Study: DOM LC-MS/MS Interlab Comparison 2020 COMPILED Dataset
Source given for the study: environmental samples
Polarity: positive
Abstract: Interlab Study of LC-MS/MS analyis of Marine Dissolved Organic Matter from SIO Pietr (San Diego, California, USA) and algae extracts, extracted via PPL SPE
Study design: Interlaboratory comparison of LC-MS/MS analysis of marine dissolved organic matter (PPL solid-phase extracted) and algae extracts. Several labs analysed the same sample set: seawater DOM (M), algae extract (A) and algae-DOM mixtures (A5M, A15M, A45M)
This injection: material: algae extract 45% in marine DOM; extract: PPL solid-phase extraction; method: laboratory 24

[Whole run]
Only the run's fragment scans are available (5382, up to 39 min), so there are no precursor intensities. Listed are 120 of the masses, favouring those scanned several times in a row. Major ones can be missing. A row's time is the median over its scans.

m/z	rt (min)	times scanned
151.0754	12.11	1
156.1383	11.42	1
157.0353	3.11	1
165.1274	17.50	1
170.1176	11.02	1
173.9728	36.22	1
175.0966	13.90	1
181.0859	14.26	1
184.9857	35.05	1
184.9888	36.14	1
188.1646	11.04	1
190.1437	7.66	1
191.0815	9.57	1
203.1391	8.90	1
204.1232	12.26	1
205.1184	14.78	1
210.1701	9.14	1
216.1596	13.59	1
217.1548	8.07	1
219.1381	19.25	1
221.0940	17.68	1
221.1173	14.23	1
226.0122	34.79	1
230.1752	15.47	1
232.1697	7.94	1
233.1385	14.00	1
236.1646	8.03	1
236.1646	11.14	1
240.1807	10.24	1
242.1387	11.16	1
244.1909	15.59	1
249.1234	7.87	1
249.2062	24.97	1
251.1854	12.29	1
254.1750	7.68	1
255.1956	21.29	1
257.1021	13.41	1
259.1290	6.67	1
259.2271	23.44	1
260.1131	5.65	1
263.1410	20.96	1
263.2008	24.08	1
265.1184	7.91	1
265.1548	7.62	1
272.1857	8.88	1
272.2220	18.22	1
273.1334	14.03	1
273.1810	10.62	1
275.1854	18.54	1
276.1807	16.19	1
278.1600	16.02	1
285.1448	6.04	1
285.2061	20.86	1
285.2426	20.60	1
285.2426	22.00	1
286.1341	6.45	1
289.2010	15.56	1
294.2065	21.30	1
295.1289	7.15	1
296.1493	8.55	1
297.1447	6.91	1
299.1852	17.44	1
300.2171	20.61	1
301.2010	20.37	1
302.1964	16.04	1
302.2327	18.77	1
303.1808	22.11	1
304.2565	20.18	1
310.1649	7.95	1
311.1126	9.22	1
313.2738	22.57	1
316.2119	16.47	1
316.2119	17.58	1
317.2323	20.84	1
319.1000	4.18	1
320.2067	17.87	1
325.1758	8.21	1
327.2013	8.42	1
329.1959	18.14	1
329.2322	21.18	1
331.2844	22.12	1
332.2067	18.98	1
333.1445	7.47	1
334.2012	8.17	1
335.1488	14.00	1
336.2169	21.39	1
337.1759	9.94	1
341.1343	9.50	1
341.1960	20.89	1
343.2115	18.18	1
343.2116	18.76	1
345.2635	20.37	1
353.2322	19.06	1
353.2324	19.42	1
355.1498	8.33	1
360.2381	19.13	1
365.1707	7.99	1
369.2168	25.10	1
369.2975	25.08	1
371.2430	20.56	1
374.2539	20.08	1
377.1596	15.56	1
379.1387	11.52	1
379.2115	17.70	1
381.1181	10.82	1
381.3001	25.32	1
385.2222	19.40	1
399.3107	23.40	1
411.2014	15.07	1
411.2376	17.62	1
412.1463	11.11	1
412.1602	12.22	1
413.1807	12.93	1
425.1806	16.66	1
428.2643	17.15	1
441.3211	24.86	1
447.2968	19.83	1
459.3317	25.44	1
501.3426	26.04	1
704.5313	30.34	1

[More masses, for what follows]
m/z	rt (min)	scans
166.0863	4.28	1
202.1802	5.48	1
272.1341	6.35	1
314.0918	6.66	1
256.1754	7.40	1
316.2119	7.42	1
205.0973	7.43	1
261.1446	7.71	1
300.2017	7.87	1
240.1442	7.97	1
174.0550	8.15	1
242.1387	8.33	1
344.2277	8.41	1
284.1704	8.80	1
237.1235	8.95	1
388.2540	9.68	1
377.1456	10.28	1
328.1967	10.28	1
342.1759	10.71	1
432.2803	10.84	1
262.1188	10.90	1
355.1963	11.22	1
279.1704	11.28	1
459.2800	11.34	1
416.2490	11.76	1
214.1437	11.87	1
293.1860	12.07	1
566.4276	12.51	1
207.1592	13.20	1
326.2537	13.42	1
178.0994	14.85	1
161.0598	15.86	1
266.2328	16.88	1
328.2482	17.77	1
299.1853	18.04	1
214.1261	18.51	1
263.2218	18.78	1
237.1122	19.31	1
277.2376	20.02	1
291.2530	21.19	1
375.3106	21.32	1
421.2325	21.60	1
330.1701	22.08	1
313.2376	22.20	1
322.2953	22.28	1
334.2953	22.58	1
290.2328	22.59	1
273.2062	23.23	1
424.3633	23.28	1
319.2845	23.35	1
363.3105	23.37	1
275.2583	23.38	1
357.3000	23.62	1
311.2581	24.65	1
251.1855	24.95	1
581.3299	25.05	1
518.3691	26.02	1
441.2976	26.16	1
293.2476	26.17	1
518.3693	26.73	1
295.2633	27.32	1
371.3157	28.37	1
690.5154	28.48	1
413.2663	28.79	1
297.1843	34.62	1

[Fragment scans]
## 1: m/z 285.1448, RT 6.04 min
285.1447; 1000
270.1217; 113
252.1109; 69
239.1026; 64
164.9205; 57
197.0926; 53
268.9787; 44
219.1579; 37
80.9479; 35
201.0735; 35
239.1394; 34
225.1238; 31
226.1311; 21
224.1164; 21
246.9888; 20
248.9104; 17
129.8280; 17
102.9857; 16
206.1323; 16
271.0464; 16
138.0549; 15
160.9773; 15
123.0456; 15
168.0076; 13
Tentatively Palythene, CC=CNC1=C(OC)C(=NCC(=O)O)CC(O)(CO)C1 (C13H20N2O5, [M+H]+).
Peak formulas, by exact mass: 138.0549 = C7H8NO2+; 197.0926 = C9H13N2O3+ loss of C4H8O2; 224.1164 = C11H16N2O3+•; 225.1238 = C11H17N2O3+ loss of C2H4O2; 226.1311 = C11H18N2O3+•; 239.1026 = C11H15N2O4+ loss of C2H6O; 239.1394 = C12H19N2O3+ loss of CH2O2; 252.1109 = C12H16N2O4+•; 270.1217 = C12H18N2O5+•; 285.1447 = C13H21N2O5+ precursor
Chance of each structure for C13H20N2O5 [M+H]+: Palythene, CC=CNC1=C(OC)C(=NCC(=O)O)CC(O)(CO)C1 (0.55); none of these (0.45)

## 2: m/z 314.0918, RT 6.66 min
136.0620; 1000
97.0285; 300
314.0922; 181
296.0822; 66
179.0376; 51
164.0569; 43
[M+H]+ of 5'-Deoxy-5'-(methylsulfinyl)adenosine (C11H15N5O4S); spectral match. CS(=O)CC1OC(n2cnc3c(N)ncnc32)C(O)C1O. Class: Nucleosides, nucleotides, and analogues > 5'-deoxyribonucleosides.
Peak formulas, by exact mass: 97.0285 = C5H5O2+; 136.0620 = C5H6N5+ protonated adenine; 164.0569 = C6H6N5O+; 314.0922 = C11H16N5O4S+ precursor

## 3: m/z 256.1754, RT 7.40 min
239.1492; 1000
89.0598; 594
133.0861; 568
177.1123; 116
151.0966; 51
C10H22O6, seen as [M+NH4]+; assigned to pentaethylene glycol, OCCOCCOCCOCCOCCO.
Peak formulas, by exact mass: 89.0598 = C4H9O2+; 133.0861 = C6H13O3+; 151.0966 = C6H15O4+; 177.1123 = C8H17O4+; 239.1492 = C10H23O6+ loss of NH3
Chance of each structure for C10H22O6 [M+NH4]+: pentaethylene glycol, OCCOCCOCCOCCOCCO (0.91); none of these (0.09)

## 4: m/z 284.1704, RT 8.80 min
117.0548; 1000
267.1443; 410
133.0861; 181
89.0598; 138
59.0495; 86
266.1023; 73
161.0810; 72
Tentatively COC(=O)COCCOCCOCCOCCO (C11H22O7, [M+NH4]+).
Peak formulas, by exact mass: 59.0495 = C3H7O+; 89.0598 = C4H9O2+; 117.0548 = C5H9O3+; 133.0861 = C6H13O3+; 267.1443 = C11H23O7+ loss of NH3
Chance of each structure for C11H22O7 [M+NH4]+: COC(=O)COCCOCCOCCOCCO (0.67); none of these (0.33)

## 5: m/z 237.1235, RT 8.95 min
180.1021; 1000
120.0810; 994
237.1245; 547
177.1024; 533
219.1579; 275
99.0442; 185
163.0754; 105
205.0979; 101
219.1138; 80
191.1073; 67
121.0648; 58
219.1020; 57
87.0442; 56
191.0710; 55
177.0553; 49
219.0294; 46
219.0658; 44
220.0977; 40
Tentatively methyl (2S)-2-[(2-aminoacetyl)amino]-3-phenylpropanoate, COC(=O)C(Cc1ccccc1)NC(=O)CN or a related isomer (C12H16N2O3, [M+H]+). Class: Carboxylic acids and derivatives.
Peak formulas, by exact mass: 87.0442 = C4H7O2+; 99.0442 = C5H7O2+; 120.0810 = C8H10N+; 121.0648 = C8H9O+; 163.0754 = C10H11O2+ loss of C2H6N2O; 177.0553 = C10H9O3+ loss of C2H8N2; 177.1024 = C10H13N2O+ loss of C2H4O2; 180.1021 = C10H14NO2+ loss of C2H3NO; 191.0710 = C11H11O3+ loss of CH6N2; 205.0979 = C11H13N2O2+ loss of CH4O; 219.1138 = C12H15N2O2+ loss of H2O; 220.0977 = C12H14NO3+ loss of NH3; 237.1245 = C12H17N2O3+ precursor

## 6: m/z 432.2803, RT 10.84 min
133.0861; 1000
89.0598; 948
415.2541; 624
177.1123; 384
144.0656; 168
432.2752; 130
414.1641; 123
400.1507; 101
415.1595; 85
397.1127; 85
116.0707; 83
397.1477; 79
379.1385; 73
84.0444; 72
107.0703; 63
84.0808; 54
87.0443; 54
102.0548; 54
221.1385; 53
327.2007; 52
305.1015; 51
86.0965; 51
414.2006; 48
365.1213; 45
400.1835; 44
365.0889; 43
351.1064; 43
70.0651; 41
Likely Nonaethylene glycol, OCCOCCOCCOCCOCCOCCOCCOCCOCCO (C18H38O10, [M+NH4]+).
Peak formulas, by exact mass: 87.0443 = C4H7O2+; 89.0598 = C4H9O2+; 107.0703 = C4H11O3+; 133.0861 = C6H13O3+; 177.1123 = C8H17O4+; 221.1385 = C10H21O5+; 415.2541 = C18H39O10+ loss of NH3
Chance of each structure for C18H38O10 [M+NH4]+: Nonaethylene glycol, OCCOCCOCCOCCOCCOCCOCCOCCOCCO (0.82); none of these (0.18)

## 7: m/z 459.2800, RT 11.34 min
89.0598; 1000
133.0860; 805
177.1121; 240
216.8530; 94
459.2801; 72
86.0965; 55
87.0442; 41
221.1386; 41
Likely decaethylene glycol, OCCOCCOCCOCCOCCOCCOCCOCCOCCOCCO (C20H42O11, [M+H]+).
Peak formulas, by exact mass: 87.0442 = C4H7O2+; 89.0598 = C4H9O2+; 133.0860 = C6H13O3+; 177.1121 = C8H17O4+; 221.1386 = C10H21O5+; 459.2801 = C20H43O11+ precursor
Chance of each structure for C20H42O11 [M+H]+: decaethylene glycol, OCCOCCOCCOCCOCCOCCOCCOCCOCCOCCO (0.90); none of these (0.10)

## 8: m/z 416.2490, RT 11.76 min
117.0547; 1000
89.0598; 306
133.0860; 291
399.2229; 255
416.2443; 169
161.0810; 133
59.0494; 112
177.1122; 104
Tentatively COC(=O)COCCOCCOCCOCCOCCOCCOCCO or a related isomer (C17H34O10, [M+NH4]+).
Peak formulas, by exact mass: 59.0494 = C3H7O+; 89.0598 = C4H9O2+; 117.0547 = C5H9O3+; 133.0860 = C6H13O3+; 161.0810 = C7H13O4+; 177.1122 = C8H17O4+; 399.2229 = C17H35O10+ loss of NH3
Chance of each structure for C17H34O10 [M+NH4]+: COC(=O)COCCOCCOCCOCCOCCOCCOCCO (0.38); none of these (0.62)

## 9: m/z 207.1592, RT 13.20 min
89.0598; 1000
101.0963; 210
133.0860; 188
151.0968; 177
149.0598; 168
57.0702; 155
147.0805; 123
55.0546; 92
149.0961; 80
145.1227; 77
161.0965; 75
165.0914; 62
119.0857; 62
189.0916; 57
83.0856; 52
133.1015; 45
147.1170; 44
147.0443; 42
Tentatively Triethylene glycol monobutyl ether, CCCCOCCOCCOCCO (C10H22O4, [M+H]+). Class: Organooxygen compounds.
Peak formulas, by exact mass: 55.0546 = C4H7+; 57.0702 = C4H9+; 83.0856 = C6H11+; 89.0598 = C4H9O2+; 101.0963 = C6H13O+; 119.0857 = C9H11+; 133.0860 = C6H13O3+ loss of C4H10O; 145.1227 = C8H17O2+ loss of C2H6O2; 151.0968 = C6H15O4+ loss of C4H8
Chance of each structure for C10H22O4 [M+H]+: Triethylene glycol monobutyl ether, CCCCOCCOCCOCCO (0.63); none of these (0.37)

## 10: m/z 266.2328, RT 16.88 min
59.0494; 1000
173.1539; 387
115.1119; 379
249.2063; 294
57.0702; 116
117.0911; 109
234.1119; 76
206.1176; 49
Tentatively Tri(propylene glycol) butyl ether, CCCCOCC(C)OCC(C)OCC(C)O or a related isomer (C13H28O4, [M+NH4]+).
Peak formulas, by exact mass: 57.0702 = C4H9+; 59.0494 = C3H7O+; 115.1119 = C7H15O+; 117.0911 = C6H13O2+; 173.1539 = C10H21O2+; 249.2063 = C13H29O4+ loss of NH3
Chance of each structure for C13H28O4 [M+NH4]+: Tri(propylene glycol) butyl ether, CCCCOCC(C)OCC(C)OCC(C)O (0.37); 3-[3-(3-butoxypropoxy)propoxy]propan-1-ol, CCCCOCCCOCCCOCCCO (0.14); none of these (0.49)

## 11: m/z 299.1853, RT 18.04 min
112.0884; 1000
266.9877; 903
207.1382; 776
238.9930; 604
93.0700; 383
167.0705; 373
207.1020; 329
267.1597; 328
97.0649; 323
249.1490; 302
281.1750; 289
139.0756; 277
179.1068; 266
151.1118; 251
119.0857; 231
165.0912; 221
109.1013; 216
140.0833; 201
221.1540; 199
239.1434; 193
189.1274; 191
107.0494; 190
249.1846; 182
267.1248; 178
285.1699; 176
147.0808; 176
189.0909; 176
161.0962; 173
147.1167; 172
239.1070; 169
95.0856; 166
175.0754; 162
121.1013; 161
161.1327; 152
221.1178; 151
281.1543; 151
Tentatively Artemether, COC1OC2OC3(C)CCC4C(C)CCC(C1C)C24OO3 (C16H26O5, [M+H]+). Class: Prenol lipids.
Peak formulas, by exact mass: 93.0700 = C7H9+; 95.0856 = C7H11+; 97.0649 = C6H9O+; 107.0494 = C7H7O+; 109.1013 = C8H13+; 119.0857 = C9H11+; 121.1013 = C9H13+; 139.0756 = C8H11O2+; 147.0808 = C10H11O+; 147.1167 = C11H15+; 151.1118 = C10H15O+; 161.0962 = C11H13O+; 161.1327 = C12H17+; 165.0912 = C10H13O2+; 167.0705 = C9H11O3+; 179.1068 = C11H15O2+; 189.1274 = C13H17O+; 207.1382 = C13H19O2+ loss of C3H8O3; 221.1178 = C13H17O3+; 221.1540 = C14H21O2+ loss of C2H6O3; 249.1490 = C15H21O3+; 267.1597 = C15H23O4+ loss of CH4O; 281.1750 = C16H25O4+ loss of H2O; 285.1699 = C15H25O5+ loss of CH2
Chance of each structure for C16H26O5 [M+H]+: Artemether, COC1OC2OC3(C)CCC4C(C)CCC(C1C)C24OO3 (0.56); COC1OC(OC(C)=O)C23OCCC2C(C)CCC3C1C (0.09); COC1OC2OC3(C)OC24C(CC3O)C(C)CCC4C1C (0.04); none of these (0.31)

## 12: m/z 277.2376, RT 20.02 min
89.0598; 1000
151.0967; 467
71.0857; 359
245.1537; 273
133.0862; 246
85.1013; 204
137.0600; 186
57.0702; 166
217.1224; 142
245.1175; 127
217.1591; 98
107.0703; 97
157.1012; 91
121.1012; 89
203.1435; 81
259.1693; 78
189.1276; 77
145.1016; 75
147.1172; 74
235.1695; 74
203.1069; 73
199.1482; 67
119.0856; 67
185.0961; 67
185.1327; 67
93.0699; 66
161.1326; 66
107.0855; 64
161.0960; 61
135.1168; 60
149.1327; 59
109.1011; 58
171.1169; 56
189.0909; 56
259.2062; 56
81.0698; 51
Tentatively 2-[2-(2-nonoxyethoxy)ethoxy]ethanol, CCCCCCCCCOCCOCCOCCO or a related isomer (C15H32O4, [M+H]+).
Peak formulas, by exact mass: 57.0702 = C4H9+; 71.0857 = C5H11+; 81.0698 = C6H9+; 85.1013 = C6H13+; 93.0699 = C7H9+; 107.0703 = C4H11O3+; 107.0855 = C8H11+; 109.1011 = C8H13+; 119.0856 = C9H11+; 121.1012 = C9H13+; 135.1168 = C10H15+; 147.1172 = C11H15+; 149.1327 = C11H17+; 151.0967 = C6H15O4+; 161.1326 = C12H17+
Chance of each structure for C15H32O4 [M+H]+: 2-[2-(2-nonoxyethoxy)ethoxy]ethanol, CCCCCCCCCOCCOCCOCCO (0.25); none of these (0.75)

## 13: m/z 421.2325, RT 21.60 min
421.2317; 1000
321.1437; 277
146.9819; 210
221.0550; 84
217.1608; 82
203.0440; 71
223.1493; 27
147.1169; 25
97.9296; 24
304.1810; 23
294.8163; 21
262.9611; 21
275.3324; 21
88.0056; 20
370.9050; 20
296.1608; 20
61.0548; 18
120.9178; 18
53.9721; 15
Tentatively Tri(butoxyethyl)phosphate, CCCCOCCOP(=O)(OCCOCCCC)OCCOCCCC (C18H39O7P, [M+Na]+). Class: Organic phosphoric acids and derivatives.
Peak formulas, by exact mass: 146.9819 = C2H5NaO4P+; 147.1169 = C11H15+; 203.0440 = C6H13NaO4P+; 221.0550 = C6H15NaO5P+; 223.1493 = C17H19+; 321.1437 = C12H27NaO6P+; 421.2317 = C18H39NaO7P+ precursor
Chance of each structure for C18H39O7P [M+Na]+: Tri(butoxyethyl)phosphate, CCCCOCCOP(=O)(OCCOCCCC)OCCOCCCC (0.60); none of these (0.40)

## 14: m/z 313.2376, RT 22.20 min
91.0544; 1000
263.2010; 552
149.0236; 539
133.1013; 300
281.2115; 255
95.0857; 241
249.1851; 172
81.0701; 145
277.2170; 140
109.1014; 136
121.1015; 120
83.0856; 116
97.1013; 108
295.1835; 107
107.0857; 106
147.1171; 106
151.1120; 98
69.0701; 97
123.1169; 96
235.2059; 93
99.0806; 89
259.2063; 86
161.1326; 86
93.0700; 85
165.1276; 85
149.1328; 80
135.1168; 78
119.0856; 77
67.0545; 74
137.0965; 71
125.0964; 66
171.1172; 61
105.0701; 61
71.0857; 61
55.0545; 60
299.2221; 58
Tentatively the lipid FA 17:2;O2 methyl ester (C18H32O4, [M+H]+).
Peak formulas, by exact mass: 55.0545 = C4H7+; 67.0545 = C5H7+; 69.0701 = C5H9+; 71.0857 = C5H11+; 81.0701 = C6H9+; 83.0856 = C6H11+; 91.0544 = C7H7+; 93.0700 = C7H9+; 95.0857 = C7H11+; 97.1013 = C7H13+; 99.0806 = C6H11O+; 105.0701 = C8H9+; 107.0857 = C8H11+; 109.1014 = C8H13+; 119.0856 = C9H11+; 121.1015 = C9H13+; 123.1169 = C9H15+; 125.0964 = C8H13O+; 133.1013 = C10H13+; 135.1168 = C10H15+; 137.0965 = C9H13O+; 147.1171 = C11H15+; 149.1328 = C11H17+; 151.1120 = C10H15O+; 161.1326 = C12H17+; 165.1276 = C11H17O+; 171.1172 = C13H15+; 235.2059 = C16H27O+ loss of C2H6O3; 249.1851 = C16H25O2+; 259.2063 = C18H27O+ loss of 3 H2O; 263.2010 = C17H27O2+; 277.2170 = C18H29O2+ loss of 2 H2O; 281.2115 = C17H29O3+ loss of CH4O; 299.2221 = C17H31O4+ loss of CH2

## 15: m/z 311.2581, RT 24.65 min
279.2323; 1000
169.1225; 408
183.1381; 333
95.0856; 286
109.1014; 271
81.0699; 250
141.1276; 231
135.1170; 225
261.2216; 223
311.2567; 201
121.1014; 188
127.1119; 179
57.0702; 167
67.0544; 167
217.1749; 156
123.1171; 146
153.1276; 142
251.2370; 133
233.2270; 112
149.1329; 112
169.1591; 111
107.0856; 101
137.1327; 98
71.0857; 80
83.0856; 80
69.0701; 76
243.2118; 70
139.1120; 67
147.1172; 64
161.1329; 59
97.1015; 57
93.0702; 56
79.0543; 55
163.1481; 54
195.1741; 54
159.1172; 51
Likely the lipid FA 18:2;O methyl ester (C19H34O3, [M+H]+).
Peak formulas, by exact mass: 57.0702 = C4H9+; 67.0544 = C5H7+; 69.0701 = C5H9+; 71.0857 = C5H11+; 79.0543 = C6H7+; 81.0699 = C6H9+; 83.0856 = C6H11+; 93.0702 = C7H9+; 95.0856 = C7H11+; 97.1015 = C7H13+; 107.0856 = C8H11+; 109.1014 = C8H13+; 121.1014 = C9H13+; 123.1171 = C9H15+; 127.1119 = C8H15O+; 135.1170 = C10H15+; 137.1327 = C10H17+; 139.1120 = C9H15O+; 141.1276 = C9H17O+; 147.1172 = C11H15+; 149.1329 = C11H17+; 153.1276 = C10H17O+; 159.1172 = C12H15+; 161.1329 = C12H17+; 163.1481 = C12H19+; 169.1225 = C10H17O2+; 169.1591 = C11H21O+; 183.1381 = C11H19O2+; 195.1741 = C13H23O+; 233.2270 = C17H29+ loss of C2H6O3; 243.2118 = C18H27+; 251.2370 = C17H31O+ loss of C2H4O2; 261.2216 = C18H29O+; 279.2323 = C18H31O2+ loss of CH4O; 311.2567 = C19H35O3+ precursor

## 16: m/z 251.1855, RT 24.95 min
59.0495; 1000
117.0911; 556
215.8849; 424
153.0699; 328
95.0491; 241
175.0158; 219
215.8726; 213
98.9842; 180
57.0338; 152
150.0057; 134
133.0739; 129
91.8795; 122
Likely Tetrapropylene glycol, CC(O)COC(C)COC(C)COC(C)CO (C12H26O5, [M+H]+). Class: Organooxygen compounds.
Peak formulas, by exact mass: 57.0338 = C3H5O+; 59.0495 = C3H7O+; 95.0491 = C6H7O+; 117.0911 = C6H13O2+
Chance of each structure for C12H26O5 [M+H]+: Tetrapropylene glycol, CC(O)COC(C)COC(C)COC(C)CO (0.72); none of these (0.28)

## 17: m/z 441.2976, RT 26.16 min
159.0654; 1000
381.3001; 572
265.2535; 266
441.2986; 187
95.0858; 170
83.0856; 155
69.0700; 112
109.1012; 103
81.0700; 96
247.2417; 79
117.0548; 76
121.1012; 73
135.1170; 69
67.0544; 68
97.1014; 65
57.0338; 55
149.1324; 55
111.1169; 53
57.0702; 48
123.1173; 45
Tentatively Diisononyl phthalate, CC(C)CCCCCCOC(=O)c1ccccc1C(=O)OCCCCCCC(C)C or a related isomer (C26H42O4, [M+Na]+). Class: Benzene and substituted derivatives. This ion alone may not settle the call.
Peak formulas, by exact mass: 57.0338 = C3H5O+; 57.0702 = C4H9+; 67.0544 = C5H7+; 69.0700 = C5H9+; 81.0700 = C6H9+; 83.0856 = C6H11+; 95.0858 = C7H11+; 97.1014 = C7H13+; 109.1012 = C8H13+; 111.1169 = C8H15+; 117.0548 = C5H9O3+; 121.1012 = C9H13+; 123.1173 = C9H15+; 135.1170 = C10H15+; 149.1324 = C11H17+; 159.0654 = C7H11O4+; 247.2417 = C18H31+; 265.2535 = C18H33O+; 381.3001 = C23H41O4+ loss of C3HNa; 441.2986 = C26H42NaO4+ precursor

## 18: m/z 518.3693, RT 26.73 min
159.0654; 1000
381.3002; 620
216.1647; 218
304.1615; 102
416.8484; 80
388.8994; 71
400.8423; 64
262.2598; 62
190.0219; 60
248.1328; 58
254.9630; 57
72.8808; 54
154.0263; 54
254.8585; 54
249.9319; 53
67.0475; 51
Tentatively 2,3-diacetyloxypropyl 12-acetyloxyoctadecanoate, CCCCCCC(CCCCCCCCCCC(=O)OCC(COC(C)=O)OC(C)=O)OC(C)=O or a related isomer (C27H48O8, [M+NH4]+). A better scan would help confirm this.
Peak formulas, by exact mass: 159.0654 = C7H11O4+; 381.3002 = C23H41O4+
Chance of each structure for C27H48O8 [M+NH4]+: 2,3-diacetyloxypropyl 12-acetyloxyoctadecanoate, CCCCCCC(CCCCCCCCCCC(=O)OCC(COC(C)=O)OC(C)=O)OC(C)=O (0.35); 1,3-diacetyloxypropan-2-yl 12-acetyloxyoctadecanoate, CCCCCCC(CCCCCCCCCCC(=O)OC(COC(C)=O)COC(C)=O)OC(C)=O (0.06); 2,3-diacetyloxypropyl 10-acetyloxyoctadecanoate, CCCCCCCCC(CCCCCCCCC(=O)OCC(COC(C)=O)OC(C)=O)OC(C)=O (0.03); none of these (0.56)

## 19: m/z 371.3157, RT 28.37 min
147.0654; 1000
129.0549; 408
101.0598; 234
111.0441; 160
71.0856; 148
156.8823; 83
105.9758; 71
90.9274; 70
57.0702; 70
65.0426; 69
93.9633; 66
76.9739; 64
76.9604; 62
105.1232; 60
Formula C22H42O4, ion [M+H]+. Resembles Di(2-ethylhexyl) adipate (CCCCC(CC)COC(=O)CCCCC(=O)OCC(CC)CCCC) but not peak for peak; possibly an isomer. (Lipids and lipid-like molecules > Fatty Acyls).
Peak formulas, by exact mass: 57.0702 = C4H9+; 71.0856 = C5H11+; 101.0598 = C5H9O2+; 111.0441 = C6H7O2+; 129.0549 = C6H9O3+; 147.0654 = C6H11O4+

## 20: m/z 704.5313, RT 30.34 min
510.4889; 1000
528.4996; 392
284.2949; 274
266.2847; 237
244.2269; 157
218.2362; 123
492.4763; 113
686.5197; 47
Tentatively Alpha-Galactouronosylceramide II, CCCCCCCCCCCCCCCC(O)C(COC1OC(C(=O)O)C(O)C(O)C1O)NC(=O)C(O)CCCCCCCCCCCC or a related isomer (C38H73NO10, [M+H]+). Class: Sphingolipids.
Peak formulas, by exact mass: 244.2269 = C14H30NO2+; 266.2847 = C18H36N+; 284.2949 = C18H38NO+; 510.4889 = C32H64NO3+; 528.4996 = C32H66NO4+; 686.5197 = C38H72NO9+ loss of H2O

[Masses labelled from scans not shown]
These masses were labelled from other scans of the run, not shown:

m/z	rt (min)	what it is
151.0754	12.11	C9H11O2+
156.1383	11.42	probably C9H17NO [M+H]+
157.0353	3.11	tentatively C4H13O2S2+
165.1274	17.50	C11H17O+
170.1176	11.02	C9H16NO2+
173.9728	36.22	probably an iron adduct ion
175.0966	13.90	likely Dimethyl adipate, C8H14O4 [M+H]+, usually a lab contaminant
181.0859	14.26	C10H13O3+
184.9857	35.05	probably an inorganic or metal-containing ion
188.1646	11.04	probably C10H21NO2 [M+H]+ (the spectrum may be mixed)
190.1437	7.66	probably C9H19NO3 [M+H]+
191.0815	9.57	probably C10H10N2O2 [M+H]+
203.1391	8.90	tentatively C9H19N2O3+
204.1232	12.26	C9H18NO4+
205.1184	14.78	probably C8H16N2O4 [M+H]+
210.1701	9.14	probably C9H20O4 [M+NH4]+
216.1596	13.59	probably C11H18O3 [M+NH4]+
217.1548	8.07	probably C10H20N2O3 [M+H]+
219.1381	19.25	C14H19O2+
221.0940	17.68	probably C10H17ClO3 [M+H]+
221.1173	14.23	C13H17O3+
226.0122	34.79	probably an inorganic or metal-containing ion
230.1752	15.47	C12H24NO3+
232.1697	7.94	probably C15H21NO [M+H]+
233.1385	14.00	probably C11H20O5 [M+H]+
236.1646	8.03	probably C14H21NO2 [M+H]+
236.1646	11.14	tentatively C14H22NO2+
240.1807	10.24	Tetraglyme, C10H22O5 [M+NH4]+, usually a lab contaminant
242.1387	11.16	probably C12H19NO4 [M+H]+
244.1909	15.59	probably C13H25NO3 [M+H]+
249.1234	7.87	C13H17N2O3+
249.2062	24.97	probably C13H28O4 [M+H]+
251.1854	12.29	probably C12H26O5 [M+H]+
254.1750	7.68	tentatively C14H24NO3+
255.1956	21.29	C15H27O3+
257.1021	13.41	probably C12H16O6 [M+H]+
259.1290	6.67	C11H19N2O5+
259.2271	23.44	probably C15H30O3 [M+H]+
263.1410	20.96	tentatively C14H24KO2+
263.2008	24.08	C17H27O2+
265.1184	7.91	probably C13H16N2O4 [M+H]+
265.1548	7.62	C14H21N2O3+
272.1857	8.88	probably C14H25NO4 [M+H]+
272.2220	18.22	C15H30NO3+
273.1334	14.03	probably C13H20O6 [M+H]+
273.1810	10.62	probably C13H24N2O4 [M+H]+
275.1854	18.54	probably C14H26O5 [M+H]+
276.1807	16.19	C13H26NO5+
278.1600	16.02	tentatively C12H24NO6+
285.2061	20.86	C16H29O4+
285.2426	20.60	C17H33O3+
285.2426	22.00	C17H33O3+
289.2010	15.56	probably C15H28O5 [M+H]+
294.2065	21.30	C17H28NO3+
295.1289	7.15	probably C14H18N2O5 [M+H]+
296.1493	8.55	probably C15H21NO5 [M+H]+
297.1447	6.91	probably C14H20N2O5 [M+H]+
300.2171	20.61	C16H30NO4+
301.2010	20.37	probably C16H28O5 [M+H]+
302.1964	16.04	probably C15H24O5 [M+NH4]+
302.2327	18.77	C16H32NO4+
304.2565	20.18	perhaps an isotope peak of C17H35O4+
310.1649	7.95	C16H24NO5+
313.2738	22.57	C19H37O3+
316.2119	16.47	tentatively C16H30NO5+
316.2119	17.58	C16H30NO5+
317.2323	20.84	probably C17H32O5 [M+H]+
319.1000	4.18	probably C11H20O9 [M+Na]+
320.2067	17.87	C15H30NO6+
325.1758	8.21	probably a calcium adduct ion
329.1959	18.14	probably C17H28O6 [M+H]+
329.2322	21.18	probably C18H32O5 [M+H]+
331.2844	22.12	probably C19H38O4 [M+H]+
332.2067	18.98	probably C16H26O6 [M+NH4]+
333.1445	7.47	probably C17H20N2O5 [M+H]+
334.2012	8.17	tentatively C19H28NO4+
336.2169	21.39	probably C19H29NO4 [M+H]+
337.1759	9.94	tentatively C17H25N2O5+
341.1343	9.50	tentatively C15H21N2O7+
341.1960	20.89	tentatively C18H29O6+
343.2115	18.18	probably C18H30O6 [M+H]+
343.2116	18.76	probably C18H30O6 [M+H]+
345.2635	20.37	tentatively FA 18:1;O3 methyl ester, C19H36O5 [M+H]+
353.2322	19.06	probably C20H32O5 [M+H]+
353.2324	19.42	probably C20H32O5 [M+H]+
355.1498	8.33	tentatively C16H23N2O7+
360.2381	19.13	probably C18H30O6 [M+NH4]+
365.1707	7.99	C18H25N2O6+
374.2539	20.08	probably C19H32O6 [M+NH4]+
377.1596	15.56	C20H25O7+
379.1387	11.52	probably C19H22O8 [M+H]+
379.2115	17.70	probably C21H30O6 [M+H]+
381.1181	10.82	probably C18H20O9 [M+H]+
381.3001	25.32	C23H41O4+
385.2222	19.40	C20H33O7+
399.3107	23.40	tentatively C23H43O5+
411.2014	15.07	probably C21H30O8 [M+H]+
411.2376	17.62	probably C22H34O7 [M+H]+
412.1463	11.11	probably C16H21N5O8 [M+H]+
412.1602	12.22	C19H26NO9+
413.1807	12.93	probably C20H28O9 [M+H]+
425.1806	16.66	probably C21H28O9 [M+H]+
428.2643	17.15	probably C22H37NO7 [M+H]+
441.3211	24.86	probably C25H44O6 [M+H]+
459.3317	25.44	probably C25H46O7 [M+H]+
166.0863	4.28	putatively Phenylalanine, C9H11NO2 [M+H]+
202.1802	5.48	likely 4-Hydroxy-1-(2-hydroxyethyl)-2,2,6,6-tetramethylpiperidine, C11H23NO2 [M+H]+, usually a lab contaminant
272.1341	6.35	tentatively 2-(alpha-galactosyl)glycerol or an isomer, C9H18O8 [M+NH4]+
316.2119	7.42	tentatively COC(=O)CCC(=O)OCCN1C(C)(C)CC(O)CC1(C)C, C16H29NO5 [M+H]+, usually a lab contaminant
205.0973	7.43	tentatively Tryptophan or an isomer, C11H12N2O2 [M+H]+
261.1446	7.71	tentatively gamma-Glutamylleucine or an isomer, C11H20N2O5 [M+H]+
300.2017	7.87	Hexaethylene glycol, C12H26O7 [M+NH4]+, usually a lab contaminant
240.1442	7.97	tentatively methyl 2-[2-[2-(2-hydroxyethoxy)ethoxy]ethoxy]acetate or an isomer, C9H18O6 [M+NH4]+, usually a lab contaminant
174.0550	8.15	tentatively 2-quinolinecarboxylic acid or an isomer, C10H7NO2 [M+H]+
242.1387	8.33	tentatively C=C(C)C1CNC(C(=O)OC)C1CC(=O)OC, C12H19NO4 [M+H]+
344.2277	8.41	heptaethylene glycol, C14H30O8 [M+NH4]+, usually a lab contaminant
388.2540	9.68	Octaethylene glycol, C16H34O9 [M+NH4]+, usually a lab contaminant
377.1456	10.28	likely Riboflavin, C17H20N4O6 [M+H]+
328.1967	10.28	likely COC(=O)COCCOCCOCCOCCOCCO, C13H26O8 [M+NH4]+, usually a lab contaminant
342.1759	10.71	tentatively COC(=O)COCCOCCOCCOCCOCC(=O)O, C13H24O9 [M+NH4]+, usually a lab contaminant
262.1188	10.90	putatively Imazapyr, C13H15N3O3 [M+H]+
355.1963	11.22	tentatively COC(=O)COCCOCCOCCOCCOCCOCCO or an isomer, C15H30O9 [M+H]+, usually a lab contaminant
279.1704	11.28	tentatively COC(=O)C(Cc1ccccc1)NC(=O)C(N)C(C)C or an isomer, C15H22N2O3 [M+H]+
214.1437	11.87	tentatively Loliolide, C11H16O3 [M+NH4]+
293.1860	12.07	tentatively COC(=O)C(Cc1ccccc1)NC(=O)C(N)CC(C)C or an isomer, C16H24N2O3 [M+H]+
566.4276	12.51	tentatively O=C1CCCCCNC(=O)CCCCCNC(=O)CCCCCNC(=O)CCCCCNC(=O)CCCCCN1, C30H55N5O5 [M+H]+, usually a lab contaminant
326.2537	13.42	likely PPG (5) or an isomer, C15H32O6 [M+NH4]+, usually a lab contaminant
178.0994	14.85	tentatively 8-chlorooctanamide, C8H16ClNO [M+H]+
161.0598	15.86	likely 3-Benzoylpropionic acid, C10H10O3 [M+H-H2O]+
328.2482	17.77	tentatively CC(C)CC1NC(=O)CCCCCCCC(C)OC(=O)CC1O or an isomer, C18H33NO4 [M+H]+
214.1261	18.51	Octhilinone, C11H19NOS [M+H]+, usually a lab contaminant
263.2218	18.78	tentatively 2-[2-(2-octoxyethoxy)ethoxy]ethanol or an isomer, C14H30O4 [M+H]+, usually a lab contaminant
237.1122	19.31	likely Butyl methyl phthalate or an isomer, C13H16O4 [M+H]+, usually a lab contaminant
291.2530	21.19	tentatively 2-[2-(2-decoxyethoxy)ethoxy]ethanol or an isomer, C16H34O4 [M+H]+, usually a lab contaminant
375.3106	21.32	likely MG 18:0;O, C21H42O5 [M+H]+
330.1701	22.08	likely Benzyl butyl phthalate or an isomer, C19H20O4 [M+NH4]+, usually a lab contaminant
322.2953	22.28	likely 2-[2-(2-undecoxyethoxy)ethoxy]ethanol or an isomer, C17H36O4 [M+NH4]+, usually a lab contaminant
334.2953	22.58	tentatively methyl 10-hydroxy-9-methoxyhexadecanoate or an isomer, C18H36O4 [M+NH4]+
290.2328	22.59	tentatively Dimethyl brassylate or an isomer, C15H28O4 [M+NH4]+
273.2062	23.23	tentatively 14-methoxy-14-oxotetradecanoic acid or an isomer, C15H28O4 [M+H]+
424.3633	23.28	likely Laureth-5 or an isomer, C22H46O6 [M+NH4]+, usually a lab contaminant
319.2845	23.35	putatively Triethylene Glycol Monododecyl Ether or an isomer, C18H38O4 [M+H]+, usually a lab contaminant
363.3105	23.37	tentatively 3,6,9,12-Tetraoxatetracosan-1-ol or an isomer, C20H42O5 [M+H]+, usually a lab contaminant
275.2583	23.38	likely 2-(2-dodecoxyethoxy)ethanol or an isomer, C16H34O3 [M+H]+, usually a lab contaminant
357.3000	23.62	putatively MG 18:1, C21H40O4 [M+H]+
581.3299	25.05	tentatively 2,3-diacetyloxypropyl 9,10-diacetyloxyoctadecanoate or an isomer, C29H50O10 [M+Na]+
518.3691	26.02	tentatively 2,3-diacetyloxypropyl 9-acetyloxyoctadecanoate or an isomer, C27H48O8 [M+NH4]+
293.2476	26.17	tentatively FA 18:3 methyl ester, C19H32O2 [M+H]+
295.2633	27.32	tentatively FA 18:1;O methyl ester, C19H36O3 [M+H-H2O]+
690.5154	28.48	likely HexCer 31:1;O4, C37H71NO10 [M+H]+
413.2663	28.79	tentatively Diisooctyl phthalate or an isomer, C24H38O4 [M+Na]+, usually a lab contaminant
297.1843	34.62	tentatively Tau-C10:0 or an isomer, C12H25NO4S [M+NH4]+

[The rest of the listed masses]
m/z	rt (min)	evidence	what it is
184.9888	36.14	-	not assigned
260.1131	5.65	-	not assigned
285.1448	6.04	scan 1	tentatively Palythene, C13H20N2O5 [M+H]+
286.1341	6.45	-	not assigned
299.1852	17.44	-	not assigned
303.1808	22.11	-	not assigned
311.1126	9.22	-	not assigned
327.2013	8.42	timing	probably [M+H]+ of the molecule that gives 344.2277 (heptaethylene glycol), usually a lab contaminant
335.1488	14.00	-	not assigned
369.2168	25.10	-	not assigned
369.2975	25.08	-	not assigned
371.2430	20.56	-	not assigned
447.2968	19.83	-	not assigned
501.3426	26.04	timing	probably [M+H]+ of the molecule that gives 518.3691 (C27H48O8)
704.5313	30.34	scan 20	tentatively Alpha-Galactouronosylceramide II or an isomer, C38H73NO10 [M+H]+
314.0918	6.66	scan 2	putatively 5'-Deoxy-5'-(methylsulfinyl)adenosine, C11H15N5O4S [M+H]+
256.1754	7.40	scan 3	pentaethylene glycol, C10H22O6 [M+NH4]+, usually a lab contaminant
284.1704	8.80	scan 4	tentatively COC(=O)COCCOCCOCCOCCO, C11H22O7 [M+NH4]+, usually a lab contaminant
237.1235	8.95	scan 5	tentatively methyl (2S)-2-[(2-aminoacetyl)amino]-3-phenylpropanoate or an isomer, C12H16N2O3 [M+H]+
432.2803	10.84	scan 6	likely Nonaethylene glycol, C18H38O10 [M+NH4]+, usually a lab contaminant
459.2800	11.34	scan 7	likely decaethylene glycol, C20H42O11 [M+H]+, usually a lab contaminant
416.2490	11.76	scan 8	tentatively COC(=O)COCCOCCOCCOCCOCCOCCOCCO or an isomer, C17H34O10 [M+NH4]+, usually a lab contaminant
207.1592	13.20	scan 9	tentatively Triethylene glycol monobutyl ether, C10H22O4 [M+H]+, usually a lab contaminant
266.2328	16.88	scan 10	tentatively Tri(propylene glycol) butyl ether or an isomer, C13H28O4 [M+NH4]+, usually a lab contaminant
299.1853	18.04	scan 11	tentatively Artemether, C16H26O5 [M+H]+
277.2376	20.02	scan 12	tentatively 2-[2-(2-nonoxyethoxy)ethoxy]ethanol or an isomer, C15H32O4 [M+H]+, usually a lab contaminant
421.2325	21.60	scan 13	tentatively Tri(butoxyethyl)phosphate, C18H39O7P [M+Na]+, usually a lab contaminant
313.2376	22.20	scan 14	tentatively FA 17:2;O2 methyl ester, C18H32O4 [M+H]+
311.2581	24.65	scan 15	likely FA 18:2;O methyl ester, C19H34O3 [M+H]+
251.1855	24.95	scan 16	likely Tetrapropylene glycol, C12H26O5 [M+H]+, usually a lab contaminant
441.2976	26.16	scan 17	tentatively Diisononyl phthalate or an isomer, C26H42O4 [M+Na]+, usually a lab contaminant
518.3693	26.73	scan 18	tentatively 2,3-diacetyloxypropyl 12-acetyloxyoctadecanoate or an isomer, C27H48O8 [M+NH4]+
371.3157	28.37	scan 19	tentatively Di(2-ethylhexyl) adipate or an isomer, C22H42O4 [M+H]+, usually a lab contaminant

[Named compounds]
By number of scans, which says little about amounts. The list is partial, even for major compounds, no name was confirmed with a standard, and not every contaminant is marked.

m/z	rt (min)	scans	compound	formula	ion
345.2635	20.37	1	tentatively FA 18:1;O3 methyl ester	C19H36O5	[M+H]+
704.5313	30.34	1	tentatively Alpha-Galactouronosylceramide II or an isomer	C38H73NO10	[M+H]+
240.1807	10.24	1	Tetraglyme, usually a lab contaminant	C10H22O5	[M+NH4]+
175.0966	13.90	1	likely Dimethyl adipate, usually a lab contaminant	C8H14O4	[M+H]+
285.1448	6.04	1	tentatively Palythene	C13H20N2O5	[M+H]+
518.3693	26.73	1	tentatively 2,3-diacetyloxypropyl 12-acetyloxyoctadecanoate or an isomer	C27H48O8	[M+NH4]+
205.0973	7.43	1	tentatively Tryptophan or an isomer	C11H12N2O2	[M+H]+
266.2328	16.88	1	tentatively Tri(propylene glycol) butyl ether or an isomer, usually a lab contaminant	C13H28O4	[M+NH4]+
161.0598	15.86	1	likely 3-Benzoylpropionic acid	C10H10O3	[M+H-H2O]+
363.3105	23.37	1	tentatively 3,6,9,12-Tetraoxatetracosan-1-ol or an isomer, usually a lab contaminant	C20H42O5	[M+H]+
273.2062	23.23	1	tentatively 14-methoxy-14-oxotetradecanoic acid or an isomer	C15H28O4	[M+H]+
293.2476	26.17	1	tentatively FA 18:3 methyl ester	C19H32O2	[M+H]+
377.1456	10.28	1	likely Riboflavin	C17H20N4O6	[M+H]+
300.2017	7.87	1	Hexaethylene glycol, usually a lab contaminant	C12H26O7	[M+NH4]+
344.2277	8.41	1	heptaethylene glycol, usually a lab contaminant	C14H30O8	[M+NH4]+
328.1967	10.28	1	likely COC(=O)COCCOCCOCCOCCOCCO, usually a lab contaminant	C13H26O8	[M+NH4]+
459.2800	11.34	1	likely decaethylene glycol, usually a lab contaminant	C20H42O11	[M+H]+
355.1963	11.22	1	tentatively COC(=O)COCCOCCOCCOCCOCCOCCO or an isomer, usually a lab contaminant	C15H30O9	[M+H]+
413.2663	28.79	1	tentatively Diisooctyl phthalate or an isomer, usually a lab contaminant	C24H38O4	[M+Na]+
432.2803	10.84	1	likely Nonaethylene glycol, usually a lab contaminant	C18H38O10	[M+NH4]+
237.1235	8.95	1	tentatively methyl (2S)-2-[(2-aminoacetyl)amino]-3-phenylpropanoate or an isomer	C12H16N2O3	[M+H]+
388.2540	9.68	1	Octaethylene glycol, usually a lab contaminant	C16H34O9	[M+NH4]+
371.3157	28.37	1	tentatively Di(2-ethylhexyl) adipate or an isomer, usually a lab contaminant	C22H42O4	[M+H]+
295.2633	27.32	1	tentatively FA 18:1;O methyl ester	C19H36O3	[M+H-H2O]+
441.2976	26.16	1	tentatively Diisononyl phthalate or an isomer, usually a lab contaminant	C26H42O4	[M+Na]+
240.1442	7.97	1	tentatively methyl 2-[2-[2-(2-hydroxyethoxy)ethoxy]ethoxy]acetate or an isomer, usually a lab contaminant	C9H18O6	[M+NH4]+
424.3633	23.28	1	likely Laureth-5 or an isomer, usually a lab contaminant	C22H46O6	[M+NH4]+
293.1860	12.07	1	tentatively COC(=O)C(Cc1ccccc1)NC(=O)C(N)CC(C)C or an isomer	C16H24N2O3	[M+H]+
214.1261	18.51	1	Octhilinone, usually a lab contaminant	C11H19NOS	[M+H]+
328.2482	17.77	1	tentatively CC(C)CC1NC(=O)CCCCCCCC(C)OC(=O)CC1O or an isomer	C18H33NO4	[M+H]+
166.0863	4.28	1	putatively Phenylalanine	C9H11NO2	[M+H]+
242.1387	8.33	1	tentatively C=C(C)C1CNC(C(=O)OC)C1CC(=O)OC	C12H19NO4	[M+H]+
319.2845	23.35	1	putatively Triethylene Glycol Monododecyl Ether or an isomer, usually a lab contaminant	C18H38O4	[M+H]+
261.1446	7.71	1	tentatively gamma-Glutamylleucine or an isomer	C11H20N2O5	[M+H]+
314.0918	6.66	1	putatively 5'-Deoxy-5'-(methylsulfinyl)adenosine	C11H15N5O4S	[M+H]+
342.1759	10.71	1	tentatively COC(=O)COCCOCCOCCOCCOCC(=O)O, usually a lab contaminant	C13H24O9	[M+NH4]+
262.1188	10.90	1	putatively Imazapyr	C13H15N3O3	[M+H]+
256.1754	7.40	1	pentaethylene glycol, usually a lab contaminant	C10H22O6	[M+NH4]+
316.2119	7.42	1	tentatively COC(=O)CCC(=O)OCCN1C(C)(C)CC(O)CC1(C)C, usually a lab contaminant	C16H29NO5	[M+H]+
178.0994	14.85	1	tentatively 8-chlorooctanamide	C8H16ClNO	[M+H]+
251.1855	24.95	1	likely Tetrapropylene glycol, usually a lab contaminant	C12H26O5	[M+H]+
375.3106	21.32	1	likely MG 18:0;O	C21H42O5	[M+H]+
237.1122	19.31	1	likely Butyl methyl phthalate or an isomer, usually a lab contaminant	C13H16O4	[M+H]+
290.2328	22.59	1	tentatively Dimethyl brassylate or an isomer	C15H28O4	[M+NH4]+
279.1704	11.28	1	tentatively COC(=O)C(Cc1ccccc1)NC(=O)C(N)C(C)C or an isomer	C15H22N2O3	[M+H]+
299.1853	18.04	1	tentatively Artemether	C16H26O5	[M+H]+
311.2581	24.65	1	likely FA 18:2;O methyl ester	C19H34O3	[M+H]+
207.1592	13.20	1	tentatively Triethylene glycol monobutyl ether, usually a lab contaminant	C10H22O4	[M+H]+
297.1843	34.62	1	tentatively Tau-C10:0 or an isomer	C12H25NO4S	[M+NH4]+
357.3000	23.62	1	putatively MG 18:1	C21H40O4	[M+H]+
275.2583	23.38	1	likely 2-(2-dodecoxyethoxy)ethanol or an isomer, usually a lab contaminant	C16H34O3	[M+H]+
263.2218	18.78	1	tentatively 2-[2-(2-octoxyethoxy)ethoxy]ethanol or an isomer, usually a lab contaminant	C14H30O4	[M+H]+
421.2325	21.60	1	tentatively Tri(butoxyethyl)phosphate, usually a lab contaminant	C18H39O7P	[M+Na]+
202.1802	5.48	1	likely 4-Hydroxy-1-(2-hydroxyethyl)-2,2,6,6-tetramethylpiperidine, usually a lab contaminant	C11H23NO2	[M+H]+
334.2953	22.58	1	tentatively methyl 10-hydroxy-9-methoxyhexadecanoate or an isomer	C18H36O4	[M+NH4]+
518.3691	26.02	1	tentatively 2,3-diacetyloxypropyl 9-acetyloxyoctadecanoate or an isomer	C27H48O8	[M+NH4]+
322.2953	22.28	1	likely 2-[2-(2-undecoxyethoxy)ethoxy]ethanol or an isomer, usually a lab contaminant	C17H36O4	[M+NH4]+
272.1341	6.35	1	tentatively 2-(alpha-galactosyl)glycerol or an isomer	C9H18O8	[M+NH4]+
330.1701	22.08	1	likely Benzyl butyl phthalate or an isomer, usually a lab contaminant	C19H20O4	[M+NH4]+
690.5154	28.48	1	likely HexCer 31:1;O4	C37H71NO10	[M+H]+
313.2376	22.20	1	tentatively FA 17:2;O2 methyl ester	C18H32O4	[M+H]+
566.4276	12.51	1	tentatively O=C1CCCCCNC(=O)CCCCCNC(=O)CCCCCNC(=O)CCCCCNC(=O)CCCCCN1, usually a lab contaminant	C30H55N5O5	[M+H]+
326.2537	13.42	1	likely PPG (5) or an isomer, usually a lab contaminant	C15H32O6	[M+NH4]+
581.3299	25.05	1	tentatively 2,3-diacetyloxypropyl 9,10-diacetyloxyoctadecanoate or an isomer	C29H50O10	[M+Na]+
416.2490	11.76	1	tentatively COC(=O)COCCOCCOCCOCCOCCOCCOCCO or an isomer, usually a lab contaminant	C17H34O10	[M+NH4]+
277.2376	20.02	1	tentatively 2-[2-(2-nonoxyethoxy)ethoxy]ethanol or an isomer, usually a lab contaminant	C15H32O4	[M+H]+
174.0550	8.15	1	tentatively 2-quinolinecarboxylic acid or an isomer	C10H7NO2	[M+H]+
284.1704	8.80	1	tentatively COC(=O)COCCOCCOCCOCCO, usually a lab contaminant	C11H22O7	[M+NH4]+
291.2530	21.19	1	tentatively 2-[2-(2-decoxyethoxy)ethoxy]ethanol or an isomer, usually a lab contaminant	C16H34O4	[M+H]+
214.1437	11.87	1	tentatively Loliolide	C11H16O3	[M+NH4]+